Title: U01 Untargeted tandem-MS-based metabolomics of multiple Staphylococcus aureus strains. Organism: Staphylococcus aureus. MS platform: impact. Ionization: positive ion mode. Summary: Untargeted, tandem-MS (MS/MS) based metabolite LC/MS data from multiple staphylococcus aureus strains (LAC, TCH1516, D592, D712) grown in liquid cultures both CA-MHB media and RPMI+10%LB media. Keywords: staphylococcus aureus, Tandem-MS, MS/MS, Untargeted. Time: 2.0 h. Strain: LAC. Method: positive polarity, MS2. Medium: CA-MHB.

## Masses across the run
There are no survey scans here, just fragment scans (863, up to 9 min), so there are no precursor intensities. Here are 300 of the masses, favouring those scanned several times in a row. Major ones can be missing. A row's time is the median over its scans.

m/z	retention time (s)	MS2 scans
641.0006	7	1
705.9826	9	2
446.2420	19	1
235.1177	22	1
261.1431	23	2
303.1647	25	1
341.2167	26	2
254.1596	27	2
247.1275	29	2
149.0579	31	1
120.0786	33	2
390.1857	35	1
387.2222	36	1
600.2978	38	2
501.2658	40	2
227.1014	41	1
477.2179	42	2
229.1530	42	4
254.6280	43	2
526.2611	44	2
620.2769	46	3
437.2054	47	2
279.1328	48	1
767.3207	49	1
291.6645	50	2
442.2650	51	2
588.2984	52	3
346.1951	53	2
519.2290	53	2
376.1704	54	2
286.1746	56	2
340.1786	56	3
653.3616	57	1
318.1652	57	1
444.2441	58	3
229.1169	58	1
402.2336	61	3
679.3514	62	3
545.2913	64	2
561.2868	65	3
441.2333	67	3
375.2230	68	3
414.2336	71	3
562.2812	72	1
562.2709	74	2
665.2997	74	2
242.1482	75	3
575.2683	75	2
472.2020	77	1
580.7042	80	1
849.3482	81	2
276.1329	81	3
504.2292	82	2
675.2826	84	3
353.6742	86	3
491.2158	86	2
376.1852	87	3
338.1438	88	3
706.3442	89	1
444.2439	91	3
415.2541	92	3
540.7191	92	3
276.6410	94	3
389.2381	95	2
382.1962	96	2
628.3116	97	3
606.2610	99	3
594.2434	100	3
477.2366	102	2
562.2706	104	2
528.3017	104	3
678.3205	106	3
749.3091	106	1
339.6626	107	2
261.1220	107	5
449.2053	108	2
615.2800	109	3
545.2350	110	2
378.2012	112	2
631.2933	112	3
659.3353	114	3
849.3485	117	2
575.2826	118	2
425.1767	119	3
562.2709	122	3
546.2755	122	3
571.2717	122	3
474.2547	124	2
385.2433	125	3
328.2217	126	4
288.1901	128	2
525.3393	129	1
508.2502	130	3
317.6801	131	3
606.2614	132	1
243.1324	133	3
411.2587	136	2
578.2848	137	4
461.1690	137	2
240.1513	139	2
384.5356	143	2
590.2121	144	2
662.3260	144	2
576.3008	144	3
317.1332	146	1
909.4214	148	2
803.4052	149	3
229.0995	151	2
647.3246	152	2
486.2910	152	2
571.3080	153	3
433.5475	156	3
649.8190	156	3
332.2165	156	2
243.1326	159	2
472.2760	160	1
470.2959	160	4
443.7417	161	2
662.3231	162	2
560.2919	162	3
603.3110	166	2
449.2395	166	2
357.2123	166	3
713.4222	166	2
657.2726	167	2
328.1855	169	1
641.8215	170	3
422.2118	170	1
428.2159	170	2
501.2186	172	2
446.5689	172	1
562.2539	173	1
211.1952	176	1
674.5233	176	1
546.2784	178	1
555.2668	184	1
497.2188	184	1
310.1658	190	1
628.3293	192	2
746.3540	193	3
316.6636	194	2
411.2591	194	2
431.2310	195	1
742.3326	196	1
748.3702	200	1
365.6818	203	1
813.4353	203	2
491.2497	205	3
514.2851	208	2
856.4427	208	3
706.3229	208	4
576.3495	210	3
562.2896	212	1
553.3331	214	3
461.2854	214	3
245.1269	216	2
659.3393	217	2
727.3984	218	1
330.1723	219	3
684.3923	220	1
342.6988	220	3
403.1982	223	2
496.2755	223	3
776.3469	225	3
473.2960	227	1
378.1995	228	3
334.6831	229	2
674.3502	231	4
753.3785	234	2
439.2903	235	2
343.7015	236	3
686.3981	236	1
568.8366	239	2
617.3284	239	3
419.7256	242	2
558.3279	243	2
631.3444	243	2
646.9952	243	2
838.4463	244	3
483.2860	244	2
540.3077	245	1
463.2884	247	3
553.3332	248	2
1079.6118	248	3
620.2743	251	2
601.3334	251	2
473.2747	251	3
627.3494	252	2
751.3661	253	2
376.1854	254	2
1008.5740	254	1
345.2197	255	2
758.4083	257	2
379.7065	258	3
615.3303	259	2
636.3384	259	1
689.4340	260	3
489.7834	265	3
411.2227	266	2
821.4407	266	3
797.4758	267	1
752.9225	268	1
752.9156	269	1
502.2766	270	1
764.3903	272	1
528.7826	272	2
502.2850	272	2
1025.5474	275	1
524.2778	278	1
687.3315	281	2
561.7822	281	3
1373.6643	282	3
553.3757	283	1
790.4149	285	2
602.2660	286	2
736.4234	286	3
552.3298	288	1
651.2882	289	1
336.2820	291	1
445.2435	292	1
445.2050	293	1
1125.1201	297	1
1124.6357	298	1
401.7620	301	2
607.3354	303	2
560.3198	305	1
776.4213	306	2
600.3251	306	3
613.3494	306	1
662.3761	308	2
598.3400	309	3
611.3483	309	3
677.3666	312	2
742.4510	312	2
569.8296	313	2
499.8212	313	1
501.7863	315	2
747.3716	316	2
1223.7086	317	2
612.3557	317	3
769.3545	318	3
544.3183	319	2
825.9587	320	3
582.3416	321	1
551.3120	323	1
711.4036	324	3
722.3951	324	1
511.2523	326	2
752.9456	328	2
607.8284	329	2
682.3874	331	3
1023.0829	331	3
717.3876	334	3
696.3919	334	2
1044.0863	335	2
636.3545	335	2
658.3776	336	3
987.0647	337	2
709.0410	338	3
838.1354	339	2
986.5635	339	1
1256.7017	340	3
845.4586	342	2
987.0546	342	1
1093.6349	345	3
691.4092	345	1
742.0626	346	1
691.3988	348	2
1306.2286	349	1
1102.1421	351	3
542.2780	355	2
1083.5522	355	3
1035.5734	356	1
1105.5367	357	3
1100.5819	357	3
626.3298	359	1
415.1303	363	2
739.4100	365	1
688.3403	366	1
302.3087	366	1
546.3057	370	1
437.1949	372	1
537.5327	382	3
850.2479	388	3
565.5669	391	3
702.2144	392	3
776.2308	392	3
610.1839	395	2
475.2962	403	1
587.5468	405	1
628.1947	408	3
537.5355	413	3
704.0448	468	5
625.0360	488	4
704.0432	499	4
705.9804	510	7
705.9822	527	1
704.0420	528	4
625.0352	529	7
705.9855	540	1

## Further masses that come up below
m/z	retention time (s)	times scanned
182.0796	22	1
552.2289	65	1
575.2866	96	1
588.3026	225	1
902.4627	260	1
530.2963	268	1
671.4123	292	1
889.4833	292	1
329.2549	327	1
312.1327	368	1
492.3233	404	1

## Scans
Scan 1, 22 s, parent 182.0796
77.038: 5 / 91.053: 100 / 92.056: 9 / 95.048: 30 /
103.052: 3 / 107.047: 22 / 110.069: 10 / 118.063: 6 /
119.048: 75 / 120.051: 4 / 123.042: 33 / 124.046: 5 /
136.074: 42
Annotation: C9H11NO3, seen as [M+H]+. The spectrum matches Tyrosine, c1(CC(N)C(=O)O)ccc(O)cc1 (MSI level 2). Class: Organic acids and derivatives > Carboxylic acids and derivatives.
Peak formulas, by exact mass: 136.074 C8H10NO+ tyrosine immonium; 123.042 C7H7O2+ (loss of C2H5NO); 119.048 C8H7O+ (loss of CH5NO2); 107.047 C7H7O+ hydroxybenzyl; 95.048 C6H7O+ (*c1ccc(O)cc1); 91.053 C7H7+ benzyl/tropylium; 77.038 C6H5+ phenyl

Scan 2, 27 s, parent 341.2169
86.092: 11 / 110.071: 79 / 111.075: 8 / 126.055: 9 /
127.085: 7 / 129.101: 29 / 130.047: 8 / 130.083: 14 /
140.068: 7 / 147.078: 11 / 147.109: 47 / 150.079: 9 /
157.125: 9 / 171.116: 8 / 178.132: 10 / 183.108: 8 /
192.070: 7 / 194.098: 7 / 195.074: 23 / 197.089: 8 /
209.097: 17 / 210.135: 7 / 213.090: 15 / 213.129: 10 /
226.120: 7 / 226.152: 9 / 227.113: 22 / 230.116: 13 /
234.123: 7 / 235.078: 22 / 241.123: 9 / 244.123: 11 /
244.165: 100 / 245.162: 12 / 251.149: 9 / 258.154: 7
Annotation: [M+H]+ of C16H28N4O4; probably prolylprolyllysine, NCCCCC(NC(=O)C1CCCN1C(=O)C1CCCN1)C(=O)O or a near isomer.
Possible structures for C16H28N4O4 [M+H]+ (probability): prolylprolyllysine, NCCCCC(NC(=O)C1CCCN1C(=O)C1CCCN1)C(=O)O (0.43); other (0.57)
Peak formulas, by exact mass: 251.149 C12H19N4O2+ (loss of C4H10O2); 245.162 C15H21N2O+; 244.165 C11H22N3O3+ (loss of C5H7NO); 230.116 C14H16NO2+; 227.113 C9H15N4O3+; 226.152 C11H20N3O2+; 195.074 C9H11N2O3+; 183.108 C4H15N4O4+; 178.132 C10H16N3+; 171.116 C13H15+; 129.101 C6H13N2O+; 127.085 C6H11N2O+; 126.055 C6H8NO2+; 110.071 C5H8N3+

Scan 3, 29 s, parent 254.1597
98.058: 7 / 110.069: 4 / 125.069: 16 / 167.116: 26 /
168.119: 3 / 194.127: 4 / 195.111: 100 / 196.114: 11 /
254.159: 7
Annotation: [M+H]+ of C11H19N5O2; a weak lead is Verpacamide A, NC(N)=NCCCC1NC(=O)C2CCCN2C1=O or something close to it. Class: Carboxylic acids and derivatives.
Peak formulas, by exact mass: 254.159 C11H20N5O2+ (precursor); 195.111 C10H15N2O2+ (loss of CH5N3); 110.069 C5H8N3+

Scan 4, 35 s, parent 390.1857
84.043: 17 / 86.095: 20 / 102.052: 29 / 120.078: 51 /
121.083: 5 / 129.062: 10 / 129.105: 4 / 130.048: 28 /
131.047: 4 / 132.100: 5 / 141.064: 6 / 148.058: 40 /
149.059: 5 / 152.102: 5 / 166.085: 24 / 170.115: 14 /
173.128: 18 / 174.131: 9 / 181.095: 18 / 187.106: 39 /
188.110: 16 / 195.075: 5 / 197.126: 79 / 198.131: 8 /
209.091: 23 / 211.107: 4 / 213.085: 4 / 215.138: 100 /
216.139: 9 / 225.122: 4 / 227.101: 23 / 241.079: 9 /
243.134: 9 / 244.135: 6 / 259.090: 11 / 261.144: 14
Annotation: [M+H]+ of C16H27N3O8; a weak lead is Glu-Leu-Glu, CC(C)CC(NC(=O)C(N)CCC(=O)O)C(=O)NC(CCC(=O)O)C(=O)O or something close to it.
Possible structures for C16H27N3O8 [M+H]+ (probability): Glu-Leu-Glu, CC(C)CC(NC(=O)C(N)CCC(=O)O)C(=O)NC(CCC(=O)O)C(=O)O (0.14); other (0.86)
Peak formulas, by exact mass: 261.144 C11H21N2O5+; 259.090 C10H15N2O6+; 243.134 C11H19N2O4+; 241.079 C10H13N2O5+; 227.101 C10H15N2O4+; 225.122 C11H17N2O3+; 215.138 C10H19N2O3+; 211.107 C10H15N2O3+; 209.091 C10H13N2O3+; 197.126 C10H17N2O2+; 195.075 C9H11N2O3+; 187.106 C8H15N2O3+; 181.095 C9H13N2O2+; 173.128 C8H17N2O2+; 166.085 C9H12NO2+; 152.102 C4H14N3O3+; 148.058 C5H10NO4+; 130.048 C5H8NO3+; 86.095 C5H12N+; 84.043 C4H6NO+

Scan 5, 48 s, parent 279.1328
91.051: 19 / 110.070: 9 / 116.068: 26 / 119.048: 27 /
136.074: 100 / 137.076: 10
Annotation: tyrosyl-proline, NC(Cc1ccc(O)cc1)C(=O)N1CCCC1C(=O)O or a close isomer (C14H18N2O4, [M+H]+).
Peak formulas, by exact mass: 136.074 C8H10NO+; 119.048 C8H7O+

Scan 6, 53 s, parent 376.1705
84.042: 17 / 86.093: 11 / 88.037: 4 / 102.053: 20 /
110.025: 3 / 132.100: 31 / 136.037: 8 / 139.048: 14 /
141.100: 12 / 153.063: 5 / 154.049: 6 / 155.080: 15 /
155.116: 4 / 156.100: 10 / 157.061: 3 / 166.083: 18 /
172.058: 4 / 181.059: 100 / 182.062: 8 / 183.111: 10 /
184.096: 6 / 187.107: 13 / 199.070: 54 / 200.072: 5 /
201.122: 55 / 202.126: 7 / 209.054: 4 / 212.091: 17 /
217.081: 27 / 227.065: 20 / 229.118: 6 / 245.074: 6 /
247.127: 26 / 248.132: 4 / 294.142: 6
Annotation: [M+H]+ of C15H25N3O8; a weak lead is Glu-Asp-Leu, CC(C)CC(NC(=O)C(CC(=O)O)NC(=O)C(N)CCC(=O)O)C(=O)O or something close to it. Class: Polypeptides.
Possible structures for C15H25N3O8 [M+H]+ (probability): Glu-Asp-Leu, CC(C)CC(NC(=O)C(CC(=O)O)NC(=O)C(N)CCC(=O)O)C(=O)O (0.18); Glu-Asp-Ile, CCC(C)C(NC(=O)C(CC(=O)O)NC(=O)C(N)CCC(=O)O)C(=O)O (0.08); other (0.74)
Peak formulas, by exact mass: 294.142 C14H20N3O4+; 247.127 C10H19N2O5+; 245.074 C9H13N2O6+; 229.118 C10H17N2O4+; 227.065 C9H11N2O5+; 217.081 C8H13N2O5+; 212.091 C10H14NO4+; 201.122 C9H17N2O3+; 199.070 C8H11N2O4+; 187.107 C8H15N2O3+; 184.096 C9H14NO3+; 183.111 C9H15N2O2+; 181.059 C8H9N2O3+; 156.100 C8H14NO2+; 155.080 C7H11N2O2+; 154.049 C7H8NO3+; 141.100 C7H13N2O+; 139.048 C6H7N2O2+; 132.100 C6H14NO2+

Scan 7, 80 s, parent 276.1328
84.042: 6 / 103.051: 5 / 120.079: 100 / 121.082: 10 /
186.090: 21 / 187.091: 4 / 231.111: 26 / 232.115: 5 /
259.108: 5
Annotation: [M+H]+ of C14H17N3O3; a weak lead is Cyclo(S-Phe-S-Gln), NC(=O)CCC1NC(=O)C(Cc2ccccc2)NC1=O or something close to it. Class: Carboxylic acids and derivatives.
Peak formulas, by exact mass: 259.108 C14H15N2O3+ (loss of NH3); 231.111 C13H15N2O2+ (loss of CH3NO); 186.090 C12H12NO+ (loss of C2H6N2O2)

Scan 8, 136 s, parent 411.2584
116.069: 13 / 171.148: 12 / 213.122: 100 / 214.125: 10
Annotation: [M+H]+ of C20H34N4O5; probably CC(C)C(N)C(=O)NC(C(=O)N1CCCC1C(=O)N1CCCC1C(=O)O)C(C)C or a near isomer.
Peak formulas, by exact mass: 213.122 C10H17N2O3+; 171.148 C9H19N2O+

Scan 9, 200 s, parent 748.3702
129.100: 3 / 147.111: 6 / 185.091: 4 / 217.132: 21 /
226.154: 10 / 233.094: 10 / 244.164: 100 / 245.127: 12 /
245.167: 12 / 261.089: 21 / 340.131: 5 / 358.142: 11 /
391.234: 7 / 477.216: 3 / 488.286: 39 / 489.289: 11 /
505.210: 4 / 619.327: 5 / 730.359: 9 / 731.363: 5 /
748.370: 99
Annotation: [M+H]+ of C35H53N7O9S; probably CSCCC(NC(=O)C(N)CCC(=O)O)C(=O)N1CCCC1C(=O)NC(Cc1ccccc1)C(=O)N1CCCC1C(=O)NC(CCCCN)C(=O)O or a near isomer. Class: Polypeptides.
Peak formulas, by exact mass: 748.370 C35H54N7O9S+ (precursor); 730.359 C35H52N7O8S+ (loss of H2O); 245.127 C14H17N2O2+; 244.164 C11H22N3O3+; 226.154 C11H20N3O2+; 217.132 C13H17N2O+; 147.111 C6H15N2O2+

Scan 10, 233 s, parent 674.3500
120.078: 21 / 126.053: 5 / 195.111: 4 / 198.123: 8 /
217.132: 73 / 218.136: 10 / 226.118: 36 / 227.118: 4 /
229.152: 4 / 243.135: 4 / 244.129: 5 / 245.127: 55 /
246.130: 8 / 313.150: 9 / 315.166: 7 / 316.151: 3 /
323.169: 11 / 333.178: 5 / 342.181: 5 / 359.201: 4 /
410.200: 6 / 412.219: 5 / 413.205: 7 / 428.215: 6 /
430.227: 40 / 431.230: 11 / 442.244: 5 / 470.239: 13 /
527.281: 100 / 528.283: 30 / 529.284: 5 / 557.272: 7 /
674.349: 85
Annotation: [M+H]+ of C32H47N7O9; probably CC(C)C(NC(=O)C(CO)NC(=O)C(CCC(N)=O)NC(=O)C1CCCN1C(=O)C1CCCN1C(=O)C(N)Cc1ccccc1)C(=O)O or a near isomer. Class: Polypeptides.
Peak formulas, by exact mass: 674.349 C32H48N7O9+ (precursor); 413.205 C23H29N2O5+; 245.127 C14H17N2O2+; 226.118 C10H16N3O3+; 217.132 C13H17N2O+; 198.123 C9H16N3O2+

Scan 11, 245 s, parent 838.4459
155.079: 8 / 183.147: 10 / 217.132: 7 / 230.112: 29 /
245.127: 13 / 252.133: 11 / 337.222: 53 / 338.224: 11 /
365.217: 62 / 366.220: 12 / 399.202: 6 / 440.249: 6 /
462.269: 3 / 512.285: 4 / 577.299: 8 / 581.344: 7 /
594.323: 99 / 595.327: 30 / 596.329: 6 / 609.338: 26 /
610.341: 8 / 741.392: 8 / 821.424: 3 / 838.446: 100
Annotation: [M+H]+ of C41H59N9O10; a weak lead is CCC(C)C(NC(=O)C1CCCN1C(=O)CNC(=O)C1CCCN1C(=O)C(Cc1ccccc1)NC(=O)C1CCCN1)C(=O)N1CCCC1C(=O)NC(CC(N)=O)C(=O)O or something close to it.
Peak formulas, by exact mass: 838.446 C41H60N9O10+ (precursor); 741.392 C36H53N8O9+ (loss of C5H7NO); 252.133 C12H18N3O3+; 245.127 C14H17N2O2+; 217.132 C13H17N2O+; 183.147 C10H19N2O+

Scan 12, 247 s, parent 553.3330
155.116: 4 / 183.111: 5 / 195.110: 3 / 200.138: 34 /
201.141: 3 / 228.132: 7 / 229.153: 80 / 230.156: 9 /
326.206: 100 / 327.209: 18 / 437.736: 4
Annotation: [M+H]+ of C26H44N6O7; a weak lead is CCC(C)C(NC(=O)C(N)CC(N)=O)C(=O)N1CCCC1C(=O)N1CCCC1C(=O)NC(CC(C)C)C(=O)O or something close to it.
Peak formulas, by exact mass: 326.206 C16H28N3O4+; 229.153 C11H21N2O3+; 200.138 C9H18N3O2+; 183.111 C9H15N2O2+; 155.116 C8H15N2O+

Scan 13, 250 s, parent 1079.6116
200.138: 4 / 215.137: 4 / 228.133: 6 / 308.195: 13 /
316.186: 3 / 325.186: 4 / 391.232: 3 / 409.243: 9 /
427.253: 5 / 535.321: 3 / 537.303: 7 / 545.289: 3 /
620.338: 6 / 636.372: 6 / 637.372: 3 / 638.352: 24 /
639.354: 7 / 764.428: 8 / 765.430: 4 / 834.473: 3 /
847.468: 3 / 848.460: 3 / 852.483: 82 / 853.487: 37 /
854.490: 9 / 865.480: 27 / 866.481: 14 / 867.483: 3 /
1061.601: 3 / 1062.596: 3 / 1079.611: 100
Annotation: [M+H]+ of C49H82N12O15; a weak lead is CCC(C)C(NC(=O)C(N)CC(N)=O)C(=O)N1CCCC1C(=O)N1CCCC1C(=O)NC(CC(C)C)C(=O)NC(C(=O)NC(CCC(N)=O)C(=O)NC(C(=O)N1CCCC1C(=O)NC(C(=O)O)C(C)C)C(C)O)C(C)O or something close to it. Class: Polypeptides.
Possible structures for C49H82N12O15 [M+H]+ (probability): CCC(C)C(NC(=O)C(N)CC(N)=O)C(=O)N1CCCC1C(=O)N1CCCC1C(=O)NC(CC(C)C)C(=O)NC(C(=O)NC(CCC(N)=O)C(=O)NC(C(=O)N1CCCC1C(=O)NC(C(=O)O)C(C)C)C(C)O)C(C)O (0.34); CC(C)CC(NC(=O)C1CCCN1C(=O)C1CCCN1C(=O)C(CC(C)C)NC(=O)C(N)CC(N)=O)C(=O)NC(C(=O)NC(CCC(N)=O)C(=O)NC(C(=O)N1CCCC1C(=O)NC(C(=O)O)C(C)C)C(C)O)C(C)O (in silico) (0.03); other (0.63)
Peak formulas, by exact mass: 1079.611 C49H83N12O15+ (precursor); 228.133 C10H18N3O3+; 200.138 C9H18N3O2+

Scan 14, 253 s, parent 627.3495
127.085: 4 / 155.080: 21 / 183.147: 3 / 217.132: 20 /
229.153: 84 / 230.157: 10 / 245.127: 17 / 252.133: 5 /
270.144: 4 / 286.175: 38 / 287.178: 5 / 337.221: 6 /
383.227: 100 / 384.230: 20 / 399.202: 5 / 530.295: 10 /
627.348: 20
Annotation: [M+H]+ of C32H46N6O7; probably Isoleucine, L-prolyl-phenylalanyl-prolylglycyl-prolyl-, CCC(C)C(NC(=O)C1CCCN1C(=O)CNC(=O)C1CCCN1C(=O)C(Cc1ccccc1)NC(=O)C1CCCN1)C(=O)O or a near isomer. Class: Polypeptides.
Peak formulas, by exact mass: 627.348 C32H47N6O7+ (precursor); 530.295 C27H40N5O6+ (loss of C5H7NO); 399.202 C21H27N4O4+; 383.227 C18H31N4O5+; 286.175 C13H24N3O4+; 270.144 C12H20N3O4+; 252.133 C12H18N3O3+; 245.127 C14H17N2O2+; 229.153 C11H21N2O3+; 217.132 C13H17N2O+

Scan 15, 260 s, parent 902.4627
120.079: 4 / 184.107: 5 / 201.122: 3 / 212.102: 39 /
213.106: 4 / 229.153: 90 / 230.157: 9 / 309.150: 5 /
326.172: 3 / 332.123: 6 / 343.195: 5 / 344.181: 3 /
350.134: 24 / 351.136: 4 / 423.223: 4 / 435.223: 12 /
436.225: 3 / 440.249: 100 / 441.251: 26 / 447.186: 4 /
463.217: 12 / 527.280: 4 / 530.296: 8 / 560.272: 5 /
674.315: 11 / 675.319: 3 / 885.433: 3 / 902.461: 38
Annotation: [M+H]+ of C42H63N9O13; a weak lead is CCC(C)C(NC(=O)C1CCCN1C(=O)C(CC(N)=O)NC(=O)C1CCCN1C(=O)C(NC(=O)C(CC(=O)O)NC(=O)C(CO)NC(=O)C(N)Cc1ccccc1)C(C)CC)C(=O)O or something close to it. Class: Peptidomimetics.
Possible structures for C42H63N9O13 [M+H]+ (probability): CCC(C)C(NC(=O)C1CCCN1C(=O)C(CC(N)=O)NC(=O)C1CCCN1C(=O)C(NC(=O)C(CC(=O)O)NC(=O)C(CO)NC(=O)C(N)Cc1ccccc1)C(C)CC)C(=O)O (0.28); other (0.72)
Peak formulas, by exact mass: 902.461 C42H64N9O13+ (precursor); 229.153 C11H21N2O3+; 212.102 C9H14N3O3+; 184.107 C8H14N3O2+

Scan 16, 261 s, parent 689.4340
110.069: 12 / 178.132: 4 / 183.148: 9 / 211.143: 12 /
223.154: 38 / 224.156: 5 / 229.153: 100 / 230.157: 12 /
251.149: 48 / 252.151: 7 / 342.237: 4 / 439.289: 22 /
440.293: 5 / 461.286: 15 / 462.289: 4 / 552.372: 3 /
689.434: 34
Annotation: [M+H]+ of C34H56N8O7; a weak lead is CC(C)CC(NC(=O)C1CCCN1C(=O)C(CC(C)C)NC(=O)C1CCCN1C(=O)C(CC(C)C)NC(=O)C(N)Cc1cnc[nH]1)C(=O)O or something close to it.
Possible structures for C34H56N8O7 [M+H]+ (probability): CC(C)CC(NC(=O)C1CCCN1C(=O)C(CC(C)C)NC(=O)C1CCCN1C(=O)C(CC(C)C)NC(=O)C(N)Cc1cnc[nH]1)C(=O)O (0.31); CC(C)CC(N)C(=O)NC(Cc1cnc[nH]1)C(=O)NC(CC(C)C)C(=O)N1CCCC1C(=O)NC(CC(C)C)C(=O)N1CCCC1C(=O)O (0.04); other (0.65)
Peak formulas, by exact mass: 689.434 C34H57N8O7+ (precursor); 229.153 C11H21N2O3+; 211.143 C11H19N2O2+; 183.148 C10H19N2O+; 178.132 C10H16N3+

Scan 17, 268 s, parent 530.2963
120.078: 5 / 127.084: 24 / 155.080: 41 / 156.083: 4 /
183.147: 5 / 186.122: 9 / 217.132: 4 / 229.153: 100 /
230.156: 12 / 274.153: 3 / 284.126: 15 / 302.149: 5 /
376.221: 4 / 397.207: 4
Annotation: [M+H]+ of C27H39N5O6; a weak lead is CCC(C)C(NC(=O)C1CCCN1C(=O)C(Cc1ccccc1)NC(=O)C1CCCN1C(=O)CN)C(=O)O or something close to it. Class: Polypeptides.
Possible structures for C27H39N5O6 [M+H]+ (probability): CCC(C)C(NC(=O)C1CCCN1C(=O)C(Cc1ccccc1)NC(=O)C1CCCN1C(=O)CN)C(=O)O (0.29); CC(C)CC(NC(=O)C1CCCN1C(=O)C(Cc1ccccc1)NC(=O)C1CCCN1C(=O)CN)C(=O)O (0.17); other (0.54)
Peak formulas, by exact mass: 302.149 C16H20N3O3+; 284.126 C17H18NO3+; 229.153 C11H21N2O3+; 186.122 C8H16N3O2+

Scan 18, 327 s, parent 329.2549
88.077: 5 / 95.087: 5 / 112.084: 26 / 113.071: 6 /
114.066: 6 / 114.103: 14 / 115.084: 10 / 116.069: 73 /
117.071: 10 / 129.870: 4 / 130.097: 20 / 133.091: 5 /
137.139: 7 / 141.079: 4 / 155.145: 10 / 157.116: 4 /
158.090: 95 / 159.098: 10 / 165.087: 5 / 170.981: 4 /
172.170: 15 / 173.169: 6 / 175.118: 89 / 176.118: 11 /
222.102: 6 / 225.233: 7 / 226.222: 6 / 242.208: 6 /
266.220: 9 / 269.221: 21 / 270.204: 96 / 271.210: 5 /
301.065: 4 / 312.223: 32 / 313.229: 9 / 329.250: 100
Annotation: C16H32N4O3, seen as [M+H]+. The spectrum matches C10:0 N-Acyl Arginine, CCCCCCCCCC(=O)NC(CCCN=C(N)N)C(=O)O (MSI level 2).
Peak formulas, by exact mass: 329.250 C16H33N4O3+ (precursor); 271.210 C13H27N4O2+ (loss of C3H6O); 270.204 C15H28NO3+ (*CCCC(NC(=O)CCCCCCCCC)C(=O)O); 269.221 C15H29N2O2+ (loss of CH4N2O); 266.220 C15H28N3O+ (loss of CH5NO2); 225.233 C14H29N2+; 175.118 C6H15N4O2+ (*NC(CCCN=C(N)N)C(=O)O); 172.170 C10H22NO+ (*NC(=O)CCCCCCCCC); 130.097 C5H12N3O+; 114.103 C5H12N3+; 113.071 C5H9N2O+

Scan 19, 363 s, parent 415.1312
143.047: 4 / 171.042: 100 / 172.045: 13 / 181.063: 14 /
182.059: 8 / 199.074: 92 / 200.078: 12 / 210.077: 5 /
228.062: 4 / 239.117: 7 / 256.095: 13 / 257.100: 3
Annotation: Level 2: nafcillin | C21H22N2O5S | [M+H]+ | CCOc1ccc2ccccc2c1C(=O)NC1C(=O)N2C1SC(C)(C)C2C(=O)O.
Peak formulas, by exact mass: 256.095 C15H14NO3+; 239.117 C15H15N2O+; 210.077 C7H16NO4S+; 182.059 C12H8NO+; 143.047 C10H7O+

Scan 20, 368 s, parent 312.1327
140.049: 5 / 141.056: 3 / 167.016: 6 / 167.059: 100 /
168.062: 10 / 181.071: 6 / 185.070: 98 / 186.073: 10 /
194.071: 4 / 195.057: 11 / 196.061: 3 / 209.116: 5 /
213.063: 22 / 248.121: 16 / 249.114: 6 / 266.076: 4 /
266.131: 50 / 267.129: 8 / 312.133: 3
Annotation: [M+H]+ of C17H17N3O3; best candidate, uncertain: CC(C)C(NC(=O)c1cc2c(cn1)[nH]c1ccccc12)C(=O)O.
Possible structures for C17H17N3O3 [M+H]+ (probability): CC(C)C(NC(=O)c1cc2c(cn1)[nH]c1ccccc12)C(=O)O (0.57); CC(C)C(NC(=O)c1nccc2c1[nH]c1ccccc12)C(=O)O (in silico) (0.05); other (0.38)
Peak formulas, by exact mass: 312.133 C17H18N3O3+ (precursor); 213.063 C12H9N2O2+ (loss of C5H9NO); 185.070 C11H9N2O+; 167.059 C11H7N2+; 140.049 C10H6N+

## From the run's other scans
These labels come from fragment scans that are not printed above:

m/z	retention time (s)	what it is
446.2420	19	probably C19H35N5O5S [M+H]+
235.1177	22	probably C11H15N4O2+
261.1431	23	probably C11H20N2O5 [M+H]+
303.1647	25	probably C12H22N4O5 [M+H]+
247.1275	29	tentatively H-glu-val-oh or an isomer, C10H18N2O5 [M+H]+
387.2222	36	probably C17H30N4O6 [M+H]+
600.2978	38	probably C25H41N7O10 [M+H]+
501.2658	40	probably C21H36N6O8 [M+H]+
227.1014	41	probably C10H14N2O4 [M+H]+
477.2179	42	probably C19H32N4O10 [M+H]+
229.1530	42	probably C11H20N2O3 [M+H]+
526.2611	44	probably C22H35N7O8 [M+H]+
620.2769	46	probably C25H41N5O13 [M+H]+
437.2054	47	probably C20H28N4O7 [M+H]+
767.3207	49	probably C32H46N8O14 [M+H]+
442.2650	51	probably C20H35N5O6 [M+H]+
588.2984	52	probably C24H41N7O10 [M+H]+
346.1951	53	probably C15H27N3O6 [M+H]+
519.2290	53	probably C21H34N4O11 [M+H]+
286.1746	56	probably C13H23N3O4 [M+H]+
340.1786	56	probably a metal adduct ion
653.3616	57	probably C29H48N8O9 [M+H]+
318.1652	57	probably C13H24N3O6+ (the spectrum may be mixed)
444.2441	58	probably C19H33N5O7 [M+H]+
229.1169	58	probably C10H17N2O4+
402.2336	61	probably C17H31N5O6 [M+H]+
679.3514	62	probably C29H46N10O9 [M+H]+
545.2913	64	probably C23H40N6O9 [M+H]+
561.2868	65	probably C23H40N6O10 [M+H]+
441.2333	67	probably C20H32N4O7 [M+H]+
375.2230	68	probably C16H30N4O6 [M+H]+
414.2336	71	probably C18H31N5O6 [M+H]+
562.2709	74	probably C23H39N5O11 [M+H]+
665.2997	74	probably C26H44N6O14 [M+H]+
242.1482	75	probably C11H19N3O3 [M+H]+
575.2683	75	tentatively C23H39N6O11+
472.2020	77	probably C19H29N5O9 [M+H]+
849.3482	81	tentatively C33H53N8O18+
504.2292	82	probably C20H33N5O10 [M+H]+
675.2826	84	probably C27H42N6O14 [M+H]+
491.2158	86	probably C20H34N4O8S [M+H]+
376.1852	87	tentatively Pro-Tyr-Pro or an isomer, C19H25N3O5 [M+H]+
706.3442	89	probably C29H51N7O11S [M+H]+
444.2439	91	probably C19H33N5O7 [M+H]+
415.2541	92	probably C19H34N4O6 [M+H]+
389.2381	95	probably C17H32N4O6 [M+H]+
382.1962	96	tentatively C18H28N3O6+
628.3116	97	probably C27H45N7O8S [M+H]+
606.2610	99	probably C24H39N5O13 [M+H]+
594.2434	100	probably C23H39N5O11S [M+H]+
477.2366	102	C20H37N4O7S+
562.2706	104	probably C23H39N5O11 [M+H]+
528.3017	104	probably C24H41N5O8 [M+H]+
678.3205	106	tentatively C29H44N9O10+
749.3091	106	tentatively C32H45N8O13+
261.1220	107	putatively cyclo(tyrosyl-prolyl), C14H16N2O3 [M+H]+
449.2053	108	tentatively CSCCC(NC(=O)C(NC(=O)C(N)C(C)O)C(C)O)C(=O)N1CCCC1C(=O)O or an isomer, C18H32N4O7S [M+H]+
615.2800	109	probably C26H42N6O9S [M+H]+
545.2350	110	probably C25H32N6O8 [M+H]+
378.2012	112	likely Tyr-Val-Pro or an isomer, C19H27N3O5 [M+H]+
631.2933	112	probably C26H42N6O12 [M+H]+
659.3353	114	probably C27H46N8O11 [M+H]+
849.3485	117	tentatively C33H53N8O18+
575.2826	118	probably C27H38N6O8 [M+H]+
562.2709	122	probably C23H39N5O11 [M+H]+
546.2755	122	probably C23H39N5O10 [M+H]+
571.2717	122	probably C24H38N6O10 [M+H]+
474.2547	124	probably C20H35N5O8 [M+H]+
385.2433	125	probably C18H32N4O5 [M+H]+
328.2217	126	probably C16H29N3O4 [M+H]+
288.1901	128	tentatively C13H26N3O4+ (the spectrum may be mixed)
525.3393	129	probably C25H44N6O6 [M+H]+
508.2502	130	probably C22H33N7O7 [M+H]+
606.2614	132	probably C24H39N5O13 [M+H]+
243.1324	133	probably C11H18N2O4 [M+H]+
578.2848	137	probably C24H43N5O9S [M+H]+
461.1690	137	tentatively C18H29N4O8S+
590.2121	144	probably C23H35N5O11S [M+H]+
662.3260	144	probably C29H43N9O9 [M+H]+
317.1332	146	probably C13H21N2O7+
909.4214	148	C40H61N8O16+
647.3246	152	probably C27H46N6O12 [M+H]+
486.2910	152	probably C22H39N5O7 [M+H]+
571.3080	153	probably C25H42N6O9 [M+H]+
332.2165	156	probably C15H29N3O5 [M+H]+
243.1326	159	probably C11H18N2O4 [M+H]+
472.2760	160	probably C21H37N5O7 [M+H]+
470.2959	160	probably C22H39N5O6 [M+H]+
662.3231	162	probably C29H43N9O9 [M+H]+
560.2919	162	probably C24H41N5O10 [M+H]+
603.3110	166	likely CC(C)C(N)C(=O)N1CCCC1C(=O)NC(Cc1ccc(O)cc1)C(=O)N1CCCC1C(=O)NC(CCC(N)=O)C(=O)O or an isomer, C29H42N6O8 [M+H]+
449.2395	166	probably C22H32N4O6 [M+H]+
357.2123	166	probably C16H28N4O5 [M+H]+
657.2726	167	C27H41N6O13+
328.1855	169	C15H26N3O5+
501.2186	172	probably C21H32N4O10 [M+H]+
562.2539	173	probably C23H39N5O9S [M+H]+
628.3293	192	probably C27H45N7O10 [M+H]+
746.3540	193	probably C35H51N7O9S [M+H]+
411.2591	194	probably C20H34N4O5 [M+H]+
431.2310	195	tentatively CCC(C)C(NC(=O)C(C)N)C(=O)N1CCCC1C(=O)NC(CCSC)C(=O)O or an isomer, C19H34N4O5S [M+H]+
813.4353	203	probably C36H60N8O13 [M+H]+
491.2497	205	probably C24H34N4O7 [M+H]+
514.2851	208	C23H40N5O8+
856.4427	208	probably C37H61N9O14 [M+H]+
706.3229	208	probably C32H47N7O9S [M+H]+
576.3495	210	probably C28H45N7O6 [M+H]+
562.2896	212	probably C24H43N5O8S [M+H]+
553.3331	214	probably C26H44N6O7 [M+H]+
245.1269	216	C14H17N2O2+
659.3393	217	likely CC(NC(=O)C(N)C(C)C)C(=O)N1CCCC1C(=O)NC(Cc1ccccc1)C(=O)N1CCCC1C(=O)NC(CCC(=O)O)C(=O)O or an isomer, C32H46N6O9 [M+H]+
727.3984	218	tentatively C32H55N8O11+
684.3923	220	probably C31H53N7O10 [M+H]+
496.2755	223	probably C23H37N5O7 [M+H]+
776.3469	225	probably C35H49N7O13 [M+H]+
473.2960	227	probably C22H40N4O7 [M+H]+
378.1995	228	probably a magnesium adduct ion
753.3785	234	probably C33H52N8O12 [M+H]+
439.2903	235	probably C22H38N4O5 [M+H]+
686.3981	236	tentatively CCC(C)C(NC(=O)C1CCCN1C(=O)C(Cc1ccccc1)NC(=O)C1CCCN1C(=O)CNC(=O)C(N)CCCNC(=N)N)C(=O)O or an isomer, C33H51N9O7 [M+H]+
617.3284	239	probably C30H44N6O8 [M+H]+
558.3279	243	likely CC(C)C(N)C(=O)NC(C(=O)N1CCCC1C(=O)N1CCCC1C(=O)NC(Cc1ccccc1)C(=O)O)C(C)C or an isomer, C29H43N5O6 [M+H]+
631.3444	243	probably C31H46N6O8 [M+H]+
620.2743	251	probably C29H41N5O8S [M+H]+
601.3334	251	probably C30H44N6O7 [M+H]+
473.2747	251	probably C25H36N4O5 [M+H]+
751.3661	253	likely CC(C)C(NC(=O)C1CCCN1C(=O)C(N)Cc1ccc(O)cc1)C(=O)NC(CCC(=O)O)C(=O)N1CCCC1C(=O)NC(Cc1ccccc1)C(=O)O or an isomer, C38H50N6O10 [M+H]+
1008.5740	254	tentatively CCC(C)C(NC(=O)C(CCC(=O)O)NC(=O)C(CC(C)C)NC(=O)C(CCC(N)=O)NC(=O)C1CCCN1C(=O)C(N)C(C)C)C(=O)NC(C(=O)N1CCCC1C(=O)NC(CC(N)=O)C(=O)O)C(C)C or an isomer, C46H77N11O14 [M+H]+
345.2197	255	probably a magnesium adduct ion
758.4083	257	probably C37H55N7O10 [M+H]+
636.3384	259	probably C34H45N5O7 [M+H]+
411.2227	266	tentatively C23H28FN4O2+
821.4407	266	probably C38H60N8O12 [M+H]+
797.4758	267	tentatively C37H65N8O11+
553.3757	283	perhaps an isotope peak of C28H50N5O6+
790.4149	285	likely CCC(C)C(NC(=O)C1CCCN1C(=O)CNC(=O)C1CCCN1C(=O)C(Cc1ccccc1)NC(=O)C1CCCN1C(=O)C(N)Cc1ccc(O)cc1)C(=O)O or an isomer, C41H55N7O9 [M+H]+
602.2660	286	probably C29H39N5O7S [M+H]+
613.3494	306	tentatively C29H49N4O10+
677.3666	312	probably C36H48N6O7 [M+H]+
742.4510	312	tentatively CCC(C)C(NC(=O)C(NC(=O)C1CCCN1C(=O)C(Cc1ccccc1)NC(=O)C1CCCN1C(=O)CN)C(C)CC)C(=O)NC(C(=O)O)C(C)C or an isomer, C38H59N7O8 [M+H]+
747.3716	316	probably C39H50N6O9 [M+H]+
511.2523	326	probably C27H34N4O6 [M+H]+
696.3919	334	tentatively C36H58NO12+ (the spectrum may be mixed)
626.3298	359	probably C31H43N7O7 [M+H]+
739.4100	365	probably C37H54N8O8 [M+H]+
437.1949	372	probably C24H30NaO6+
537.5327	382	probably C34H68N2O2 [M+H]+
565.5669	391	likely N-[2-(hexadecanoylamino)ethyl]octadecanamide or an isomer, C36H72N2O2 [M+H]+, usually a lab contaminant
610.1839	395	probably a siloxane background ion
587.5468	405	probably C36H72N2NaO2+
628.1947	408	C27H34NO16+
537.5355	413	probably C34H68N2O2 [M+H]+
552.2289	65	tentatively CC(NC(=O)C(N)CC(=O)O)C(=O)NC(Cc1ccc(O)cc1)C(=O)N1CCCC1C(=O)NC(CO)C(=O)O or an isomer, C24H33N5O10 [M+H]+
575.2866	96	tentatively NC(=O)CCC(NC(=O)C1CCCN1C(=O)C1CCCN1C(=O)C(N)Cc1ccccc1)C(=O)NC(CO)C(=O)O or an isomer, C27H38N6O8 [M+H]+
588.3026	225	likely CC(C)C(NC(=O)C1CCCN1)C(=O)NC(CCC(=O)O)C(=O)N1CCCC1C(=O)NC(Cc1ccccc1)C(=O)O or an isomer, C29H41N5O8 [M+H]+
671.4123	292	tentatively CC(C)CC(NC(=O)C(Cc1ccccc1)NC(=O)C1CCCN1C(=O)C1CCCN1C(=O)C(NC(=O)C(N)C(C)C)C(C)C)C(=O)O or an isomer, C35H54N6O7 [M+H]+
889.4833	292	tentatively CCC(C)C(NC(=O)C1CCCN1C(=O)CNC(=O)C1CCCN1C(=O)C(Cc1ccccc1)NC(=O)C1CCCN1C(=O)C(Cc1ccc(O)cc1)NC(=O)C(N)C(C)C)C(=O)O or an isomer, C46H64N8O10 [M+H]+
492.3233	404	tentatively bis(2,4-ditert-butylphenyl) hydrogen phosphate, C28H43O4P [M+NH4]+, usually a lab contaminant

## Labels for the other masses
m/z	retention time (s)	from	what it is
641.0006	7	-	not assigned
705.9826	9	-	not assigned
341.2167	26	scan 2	likely prolylprolyllysine or an isomer, C16H28N4O4 [M+H]+
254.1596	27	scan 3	tentatively Verpacamide A or an isomer, C11H19N5O2 [M+H]+
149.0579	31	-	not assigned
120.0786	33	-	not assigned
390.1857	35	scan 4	tentatively Glu-Leu-Glu or an isomer, C16H27N3O8 [M+H]+
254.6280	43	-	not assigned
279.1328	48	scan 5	tyrosyl-proline or an isomer, C14H18N2O4 [M+H]+
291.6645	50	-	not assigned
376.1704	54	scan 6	tentatively Glu-Asp-Leu or an isomer, C15H25N3O8 [M+H]+
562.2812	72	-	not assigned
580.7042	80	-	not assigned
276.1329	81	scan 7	tentatively Cyclo(S-Phe-S-Gln) or an isomer, C14H17N3O3 [M+H]+
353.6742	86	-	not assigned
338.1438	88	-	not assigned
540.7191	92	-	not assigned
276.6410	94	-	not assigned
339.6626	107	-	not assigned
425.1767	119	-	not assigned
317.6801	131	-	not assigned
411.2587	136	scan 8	likely CC(C)C(N)C(=O)NC(C(=O)N1CCCC1C(=O)N1CCCC1C(=O)O)C(C)C or an isomer, C20H34N4O5 [M+H]+
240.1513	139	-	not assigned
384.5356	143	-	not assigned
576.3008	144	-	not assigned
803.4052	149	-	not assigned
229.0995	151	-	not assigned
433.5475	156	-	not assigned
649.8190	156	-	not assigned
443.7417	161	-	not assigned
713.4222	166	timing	probably [2M+H]+ of the molecule that gives 357.2123 (C16H28N4O5)
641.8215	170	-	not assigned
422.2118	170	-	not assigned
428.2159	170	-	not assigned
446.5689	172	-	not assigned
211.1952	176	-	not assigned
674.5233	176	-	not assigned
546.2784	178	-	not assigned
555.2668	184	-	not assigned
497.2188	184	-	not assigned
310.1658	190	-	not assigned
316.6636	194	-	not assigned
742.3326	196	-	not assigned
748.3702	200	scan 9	likely CSCCC(NC(=O)C(N)CCC(=O)O)C(=O)N1CCCC1C(=O)NC(Cc1ccccc1)C(=O)N1CCCC1C(=O)NC(CCCCN)C(=O)O or an isomer, C35H53N7O9S [M+H]+
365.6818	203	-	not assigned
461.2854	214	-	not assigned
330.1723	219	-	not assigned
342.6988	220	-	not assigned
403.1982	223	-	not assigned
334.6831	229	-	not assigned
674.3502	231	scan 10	likely CC(C)C(NC(=O)C(CO)NC(=O)C(CCC(N)=O)NC(=O)C1CCCN1C(=O)C1CCCN1C(=O)C(N)Cc1ccccc1)C(=O)O or an isomer, C32H47N7O9 [M+H]+
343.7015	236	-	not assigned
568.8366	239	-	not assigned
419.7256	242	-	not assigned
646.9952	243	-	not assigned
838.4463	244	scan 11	tentatively CCC(C)C(NC(=O)C1CCCN1C(=O)CNC(=O)C1CCCN1C(=O)C(Cc1ccccc1)NC(=O)C1CCCN1)C(=O)N1CCCC1C(=O)NC(CC(N)=O)C(=O)O or an isomer, C41H59N9O10 [M+H]+
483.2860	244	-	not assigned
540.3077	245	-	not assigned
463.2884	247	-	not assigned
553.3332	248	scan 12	tentatively CCC(C)C(NC(=O)C(N)CC(N)=O)C(=O)N1CCCC1C(=O)N1CCCC1C(=O)NC(CC(C)C)C(=O)O or an isomer, C26H44N6O7 [M+H]+
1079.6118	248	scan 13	tentatively CCC(C)C(NC(=O)C(N)CC(N)=O)C(=O)N1CCCC1C(=O)N1CCCC1C(=O)NC(CC(C)C)C(=O)NC(C(=O)NC(CCC(N)=O)C(=O)NC(C(=O)N1CCCC1C(=O)NC(C(=O)O)C(C)C)C(C)O)C(C)O or an isomer, C49H82N12O15 [M+H]+
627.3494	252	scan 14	likely Isoleucine, L-prolyl-phenylalanyl-prolylglycyl-prolyl- or an isomer, C32H46N6O7 [M+H]+
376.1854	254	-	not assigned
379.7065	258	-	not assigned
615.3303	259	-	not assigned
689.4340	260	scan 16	tentatively CC(C)CC(NC(=O)C1CCCN1C(=O)C(CC(C)C)NC(=O)C1CCCN1C(=O)C(CC(C)C)NC(=O)C(N)Cc1cnc[nH]1)C(=O)O or an isomer, C34H56N8O7 [M+H]+
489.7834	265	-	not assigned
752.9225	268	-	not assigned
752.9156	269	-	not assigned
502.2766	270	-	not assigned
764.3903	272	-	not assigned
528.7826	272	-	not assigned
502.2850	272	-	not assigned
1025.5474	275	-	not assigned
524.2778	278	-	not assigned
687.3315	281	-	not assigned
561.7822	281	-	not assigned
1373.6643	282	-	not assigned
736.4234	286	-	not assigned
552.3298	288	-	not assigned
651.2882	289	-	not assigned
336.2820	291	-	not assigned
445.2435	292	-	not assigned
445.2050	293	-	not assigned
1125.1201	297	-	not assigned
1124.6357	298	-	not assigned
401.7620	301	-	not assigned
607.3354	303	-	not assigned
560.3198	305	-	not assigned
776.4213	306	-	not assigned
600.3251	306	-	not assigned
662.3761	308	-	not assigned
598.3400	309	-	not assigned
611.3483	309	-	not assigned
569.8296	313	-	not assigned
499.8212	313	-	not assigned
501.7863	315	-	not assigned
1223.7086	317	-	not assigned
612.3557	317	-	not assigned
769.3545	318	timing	probably [M+Na]+ of the molecule that gives 747.3716 (C39H50N6O9)
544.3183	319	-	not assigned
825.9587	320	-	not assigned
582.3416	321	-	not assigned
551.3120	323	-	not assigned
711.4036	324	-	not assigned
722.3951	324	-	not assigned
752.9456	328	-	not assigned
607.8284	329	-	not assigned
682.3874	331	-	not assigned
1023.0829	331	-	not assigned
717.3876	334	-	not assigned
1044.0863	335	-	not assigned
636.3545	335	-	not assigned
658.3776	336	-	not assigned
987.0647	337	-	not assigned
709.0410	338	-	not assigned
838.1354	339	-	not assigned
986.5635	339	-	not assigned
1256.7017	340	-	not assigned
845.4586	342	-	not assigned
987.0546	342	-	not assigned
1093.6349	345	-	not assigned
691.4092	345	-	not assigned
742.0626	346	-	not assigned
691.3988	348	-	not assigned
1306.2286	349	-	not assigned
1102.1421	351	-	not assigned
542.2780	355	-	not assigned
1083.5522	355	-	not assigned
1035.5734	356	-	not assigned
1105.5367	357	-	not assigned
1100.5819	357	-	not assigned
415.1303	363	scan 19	putatively nafcillin, C21H22N2O5S [M+H]+
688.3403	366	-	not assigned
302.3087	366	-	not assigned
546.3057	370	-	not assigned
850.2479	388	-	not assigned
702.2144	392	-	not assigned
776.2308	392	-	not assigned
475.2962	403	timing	probably [M+H]+ of the molecule that gives 492.3233 (C28H43O4P), usually a lab contaminant
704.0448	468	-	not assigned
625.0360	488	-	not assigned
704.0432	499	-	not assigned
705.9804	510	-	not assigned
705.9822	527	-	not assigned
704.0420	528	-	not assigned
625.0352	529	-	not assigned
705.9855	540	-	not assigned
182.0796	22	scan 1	putatively Tyrosine, C9H11NO3 [M+H]+
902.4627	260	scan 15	tentatively CCC(C)C(NC(=O)C1CCCN1C(=O)C(CC(N)=O)NC(=O)C1CCCN1C(=O)C(NC(=O)C(CC(=O)O)NC(=O)C(CO)NC(=O)C(N)Cc1ccccc1)C(C)CC)C(=O)O or an isomer, C42H63N9O13 [M+H]+
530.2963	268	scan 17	tentatively CCC(C)C(NC(=O)C1CCCN1C(=O)C(Cc1ccccc1)NC(=O)C1CCCN1C(=O)CN)C(=O)O or an isomer, C27H39N5O6 [M+H]+
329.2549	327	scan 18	putatively C10:0 N-Acyl Arginine, C16H32N4O3 [M+H]+
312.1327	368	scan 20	tentatively CC(C)C(NC(=O)c1cc2c(cn1)[nH]c1ccccc12)C(=O)O, C17H17N3O3 [M+H]+

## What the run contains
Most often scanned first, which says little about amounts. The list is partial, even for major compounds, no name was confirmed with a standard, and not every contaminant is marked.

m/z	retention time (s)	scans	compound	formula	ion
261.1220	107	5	putatively cyclo(tyrosyl-prolyl)	C14H16N2O3	[M+H]+
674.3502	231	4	likely CC(C)C(NC(=O)C(CO)NC(=O)C(CCC(N)=O)NC(=O)C1CCCN1C(=O)C1CCCN1C(=O)C(N)Cc1ccccc1)C(=O)O or an isomer	C32H47N7O9	[M+H]+
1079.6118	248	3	tentatively CCC(C)C(NC(=O)C(N)CC(N)=O)C(=O)N1CCCC1C(=O)N1CCCC1C(=O)NC(CC(C)C)C(=O)NC(C(=O)NC(CCC(N)=O)C(=O)NC(C(=O)N1CCCC1C(=O)NC(C(=O)O)C(C)C)C(C)O)C(C)O or an isomer	C49H82N12O15	[M+H]+
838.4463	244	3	tentatively CCC(C)C(NC(=O)C1CCCN1C(=O)CNC(=O)C1CCCN1C(=O)C(Cc1ccccc1)NC(=O)C1CCCN1)C(=O)N1CCCC1C(=O)NC(CC(N)=O)C(=O)O or an isomer	C41H59N9O10	[M+H]+
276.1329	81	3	tentatively Cyclo(S-Phe-S-Gln) or an isomer	C14H17N3O3	[M+H]+
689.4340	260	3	tentatively CC(C)CC(NC(=O)C1CCCN1C(=O)C(CC(C)C)NC(=O)C1CCCN1C(=O)C(CC(C)C)NC(=O)C(N)Cc1cnc[nH]1)C(=O)O or an isomer	C34H56N8O7	[M+H]+
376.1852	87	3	tentatively Pro-Tyr-Pro or an isomer	C19H25N3O5	[M+H]+
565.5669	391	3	likely N-[2-(hexadecanoylamino)ethyl]octadecanamide or an isomer, usually a lab contaminant	C36H72N2O2	[M+H]+
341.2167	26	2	likely prolylprolyllysine or an isomer	C16H28N4O4	[M+H]+
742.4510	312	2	tentatively CCC(C)C(NC(=O)C(NC(=O)C1CCCN1C(=O)C(Cc1ccccc1)NC(=O)C1CCCN1C(=O)CN)C(C)CC)C(=O)NC(C(=O)O)C(C)C or an isomer	C38H59N7O8	[M+H]+
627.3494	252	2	likely Isoleucine, L-prolyl-phenylalanyl-prolylglycyl-prolyl- or an isomer	C32H46N6O7	[M+H]+
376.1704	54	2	tentatively Glu-Asp-Leu or an isomer	C15H25N3O8	[M+H]+
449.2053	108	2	tentatively CSCCC(NC(=O)C(NC(=O)C(N)C(C)O)C(C)O)C(=O)N1CCCC1C(=O)O or an isomer	C18H32N4O7S	[M+H]+
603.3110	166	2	likely CC(C)C(N)C(=O)N1CCCC1C(=O)NC(Cc1ccc(O)cc1)C(=O)N1CCCC1C(=O)NC(CCC(N)=O)C(=O)O or an isomer	C29H42N6O8	[M+H]+
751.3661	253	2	likely CC(C)C(NC(=O)C1CCCN1C(=O)C(N)Cc1ccc(O)cc1)C(=O)NC(CCC(=O)O)C(=O)N1CCCC1C(=O)NC(Cc1ccccc1)C(=O)O or an isomer	C38H50N6O10	[M+H]+
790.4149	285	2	likely CCC(C)C(NC(=O)C1CCCN1C(=O)CNC(=O)C1CCCN1C(=O)C(Cc1ccccc1)NC(=O)C1CCCN1C(=O)C(N)Cc1ccc(O)cc1)C(=O)O or an isomer	C41H55N7O9	[M+H]+
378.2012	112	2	likely Tyr-Val-Pro or an isomer	C19H27N3O5	[M+H]+
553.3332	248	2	tentatively CCC(C)C(NC(=O)C(N)CC(N)=O)C(=O)N1CCCC1C(=O)N1CCCC1C(=O)NC(CC(C)C)C(=O)O or an isomer	C26H44N6O7	[M+H]+
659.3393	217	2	likely CC(NC(=O)C(N)C(C)C)C(=O)N1CCCC1C(=O)NC(Cc1ccccc1)C(=O)N1CCCC1C(=O)NC(CCC(=O)O)C(=O)O or an isomer	C32H46N6O9	[M+H]+
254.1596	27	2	tentatively Verpacamide A or an isomer	C11H19N5O2	[M+H]+
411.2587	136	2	likely CC(C)C(N)C(=O)NC(C(=O)N1CCCC1C(=O)N1CCCC1C(=O)O)C(C)C or an isomer	C20H34N4O5	[M+H]+
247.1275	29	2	tentatively H-glu-val-oh or an isomer	C10H18N2O5	[M+H]+
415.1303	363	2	putatively nafcillin	C21H22N2O5S	[M+H]+
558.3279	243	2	likely CC(C)C(N)C(=O)NC(C(=O)N1CCCC1C(=O)N1CCCC1C(=O)NC(Cc1ccccc1)C(=O)O)C(C)C or an isomer	C29H43N5O6	[M+H]+
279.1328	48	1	tyrosyl-proline or an isomer	C14H18N2O4	[M+H]+
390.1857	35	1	tentatively Glu-Leu-Glu or an isomer	C16H27N3O8	[M+H]+
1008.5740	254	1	tentatively CCC(C)C(NC(=O)C(CCC(=O)O)NC(=O)C(CC(C)C)NC(=O)C(CCC(N)=O)NC(=O)C1CCCN1C(=O)C(N)C(C)C)C(=O)NC(C(=O)N1CCCC1C(=O)NC(CC(N)=O)C(=O)O)C(C)C or an isomer	C46H77N11O14	[M+H]+
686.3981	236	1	tentatively CCC(C)C(NC(=O)C1CCCN1C(=O)C(Cc1ccccc1)NC(=O)C1CCCN1C(=O)CNC(=O)C(N)CCCNC(=N)N)C(=O)O or an isomer	C33H51N9O7	[M+H]+
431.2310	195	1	tentatively CCC(C)C(NC(=O)C(C)N)C(=O)N1CCCC1C(=O)NC(CCSC)C(=O)O or an isomer	C19H34N4O5S	[M+H]+
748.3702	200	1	likely CSCCC(NC(=O)C(N)CCC(=O)O)C(=O)N1CCCC1C(=O)NC(Cc1ccccc1)C(=O)N1CCCC1C(=O)NC(CCCCN)C(=O)O or an isomer	C35H53N7O9S	[M+H]+
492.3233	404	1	tentatively bis(2,4-ditert-butylphenyl) hydrogen phosphate, usually a lab contaminant	C28H43O4P	[M+NH4]+
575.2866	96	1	tentatively NC(=O)CCC(NC(=O)C1CCCN1C(=O)C1CCCN1C(=O)C(N)Cc1ccccc1)C(=O)NC(CO)C(=O)O or an isomer	C27H38N6O8	[M+H]+
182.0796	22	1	putatively Tyrosine	C9H11NO3	[M+H]+
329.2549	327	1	putatively C10:0 N-Acyl Arginine	C16H32N4O3	[M+H]+
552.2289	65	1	tentatively CC(NC(=O)C(N)CC(=O)O)C(=O)NC(Cc1ccc(O)cc1)C(=O)N1CCCC1C(=O)NC(CO)C(=O)O or an isomer	C24H33N5O10	[M+H]+
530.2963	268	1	tentatively CCC(C)C(NC(=O)C1CCCN1C(=O)C(Cc1ccccc1)NC(=O)C1CCCN1C(=O)CN)C(=O)O or an isomer	C27H39N5O6	[M+H]+
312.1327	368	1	tentatively CC(C)C(NC(=O)c1cc2c(cn1)[nH]c1ccccc12)C(=O)O	C17H17N3O3	[M+H]+
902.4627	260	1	tentatively CCC(C)C(NC(=O)C1CCCN1C(=O)C(CC(N)=O)NC(=O)C1CCCN1C(=O)C(NC(=O)C(CC(=O)O)NC(=O)C(CO)NC(=O)C(N)Cc1ccccc1)C(C)CC)C(=O)O or an isomer	C42H63N9O13	[M+H]+
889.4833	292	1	tentatively CCC(C)C(NC(=O)C1CCCN1C(=O)CNC(=O)C1CCCN1C(=O)C(Cc1ccccc1)NC(=O)C1CCCN1C(=O)C(Cc1ccc(O)cc1)NC(=O)C(N)C(C)C)C(=O)O or an isomer	C46H64N8O10	[M+H]+
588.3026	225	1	likely CC(C)C(NC(=O)C1CCCN1)C(=O)NC(CCC(=O)O)C(=O)N1CCCC1C(=O)NC(Cc1ccccc1)C(=O)O or an isomer	C29H41N5O8	[M+H]+
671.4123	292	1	tentatively CC(C)CC(NC(=O)C(Cc1ccccc1)NC(=O)C1CCCN1C(=O)C1CCCN1C(=O)C(NC(=O)C(N)C(C)C)C(C)C)C(=O)O or an isomer	C35H54N6O7	[M+H]+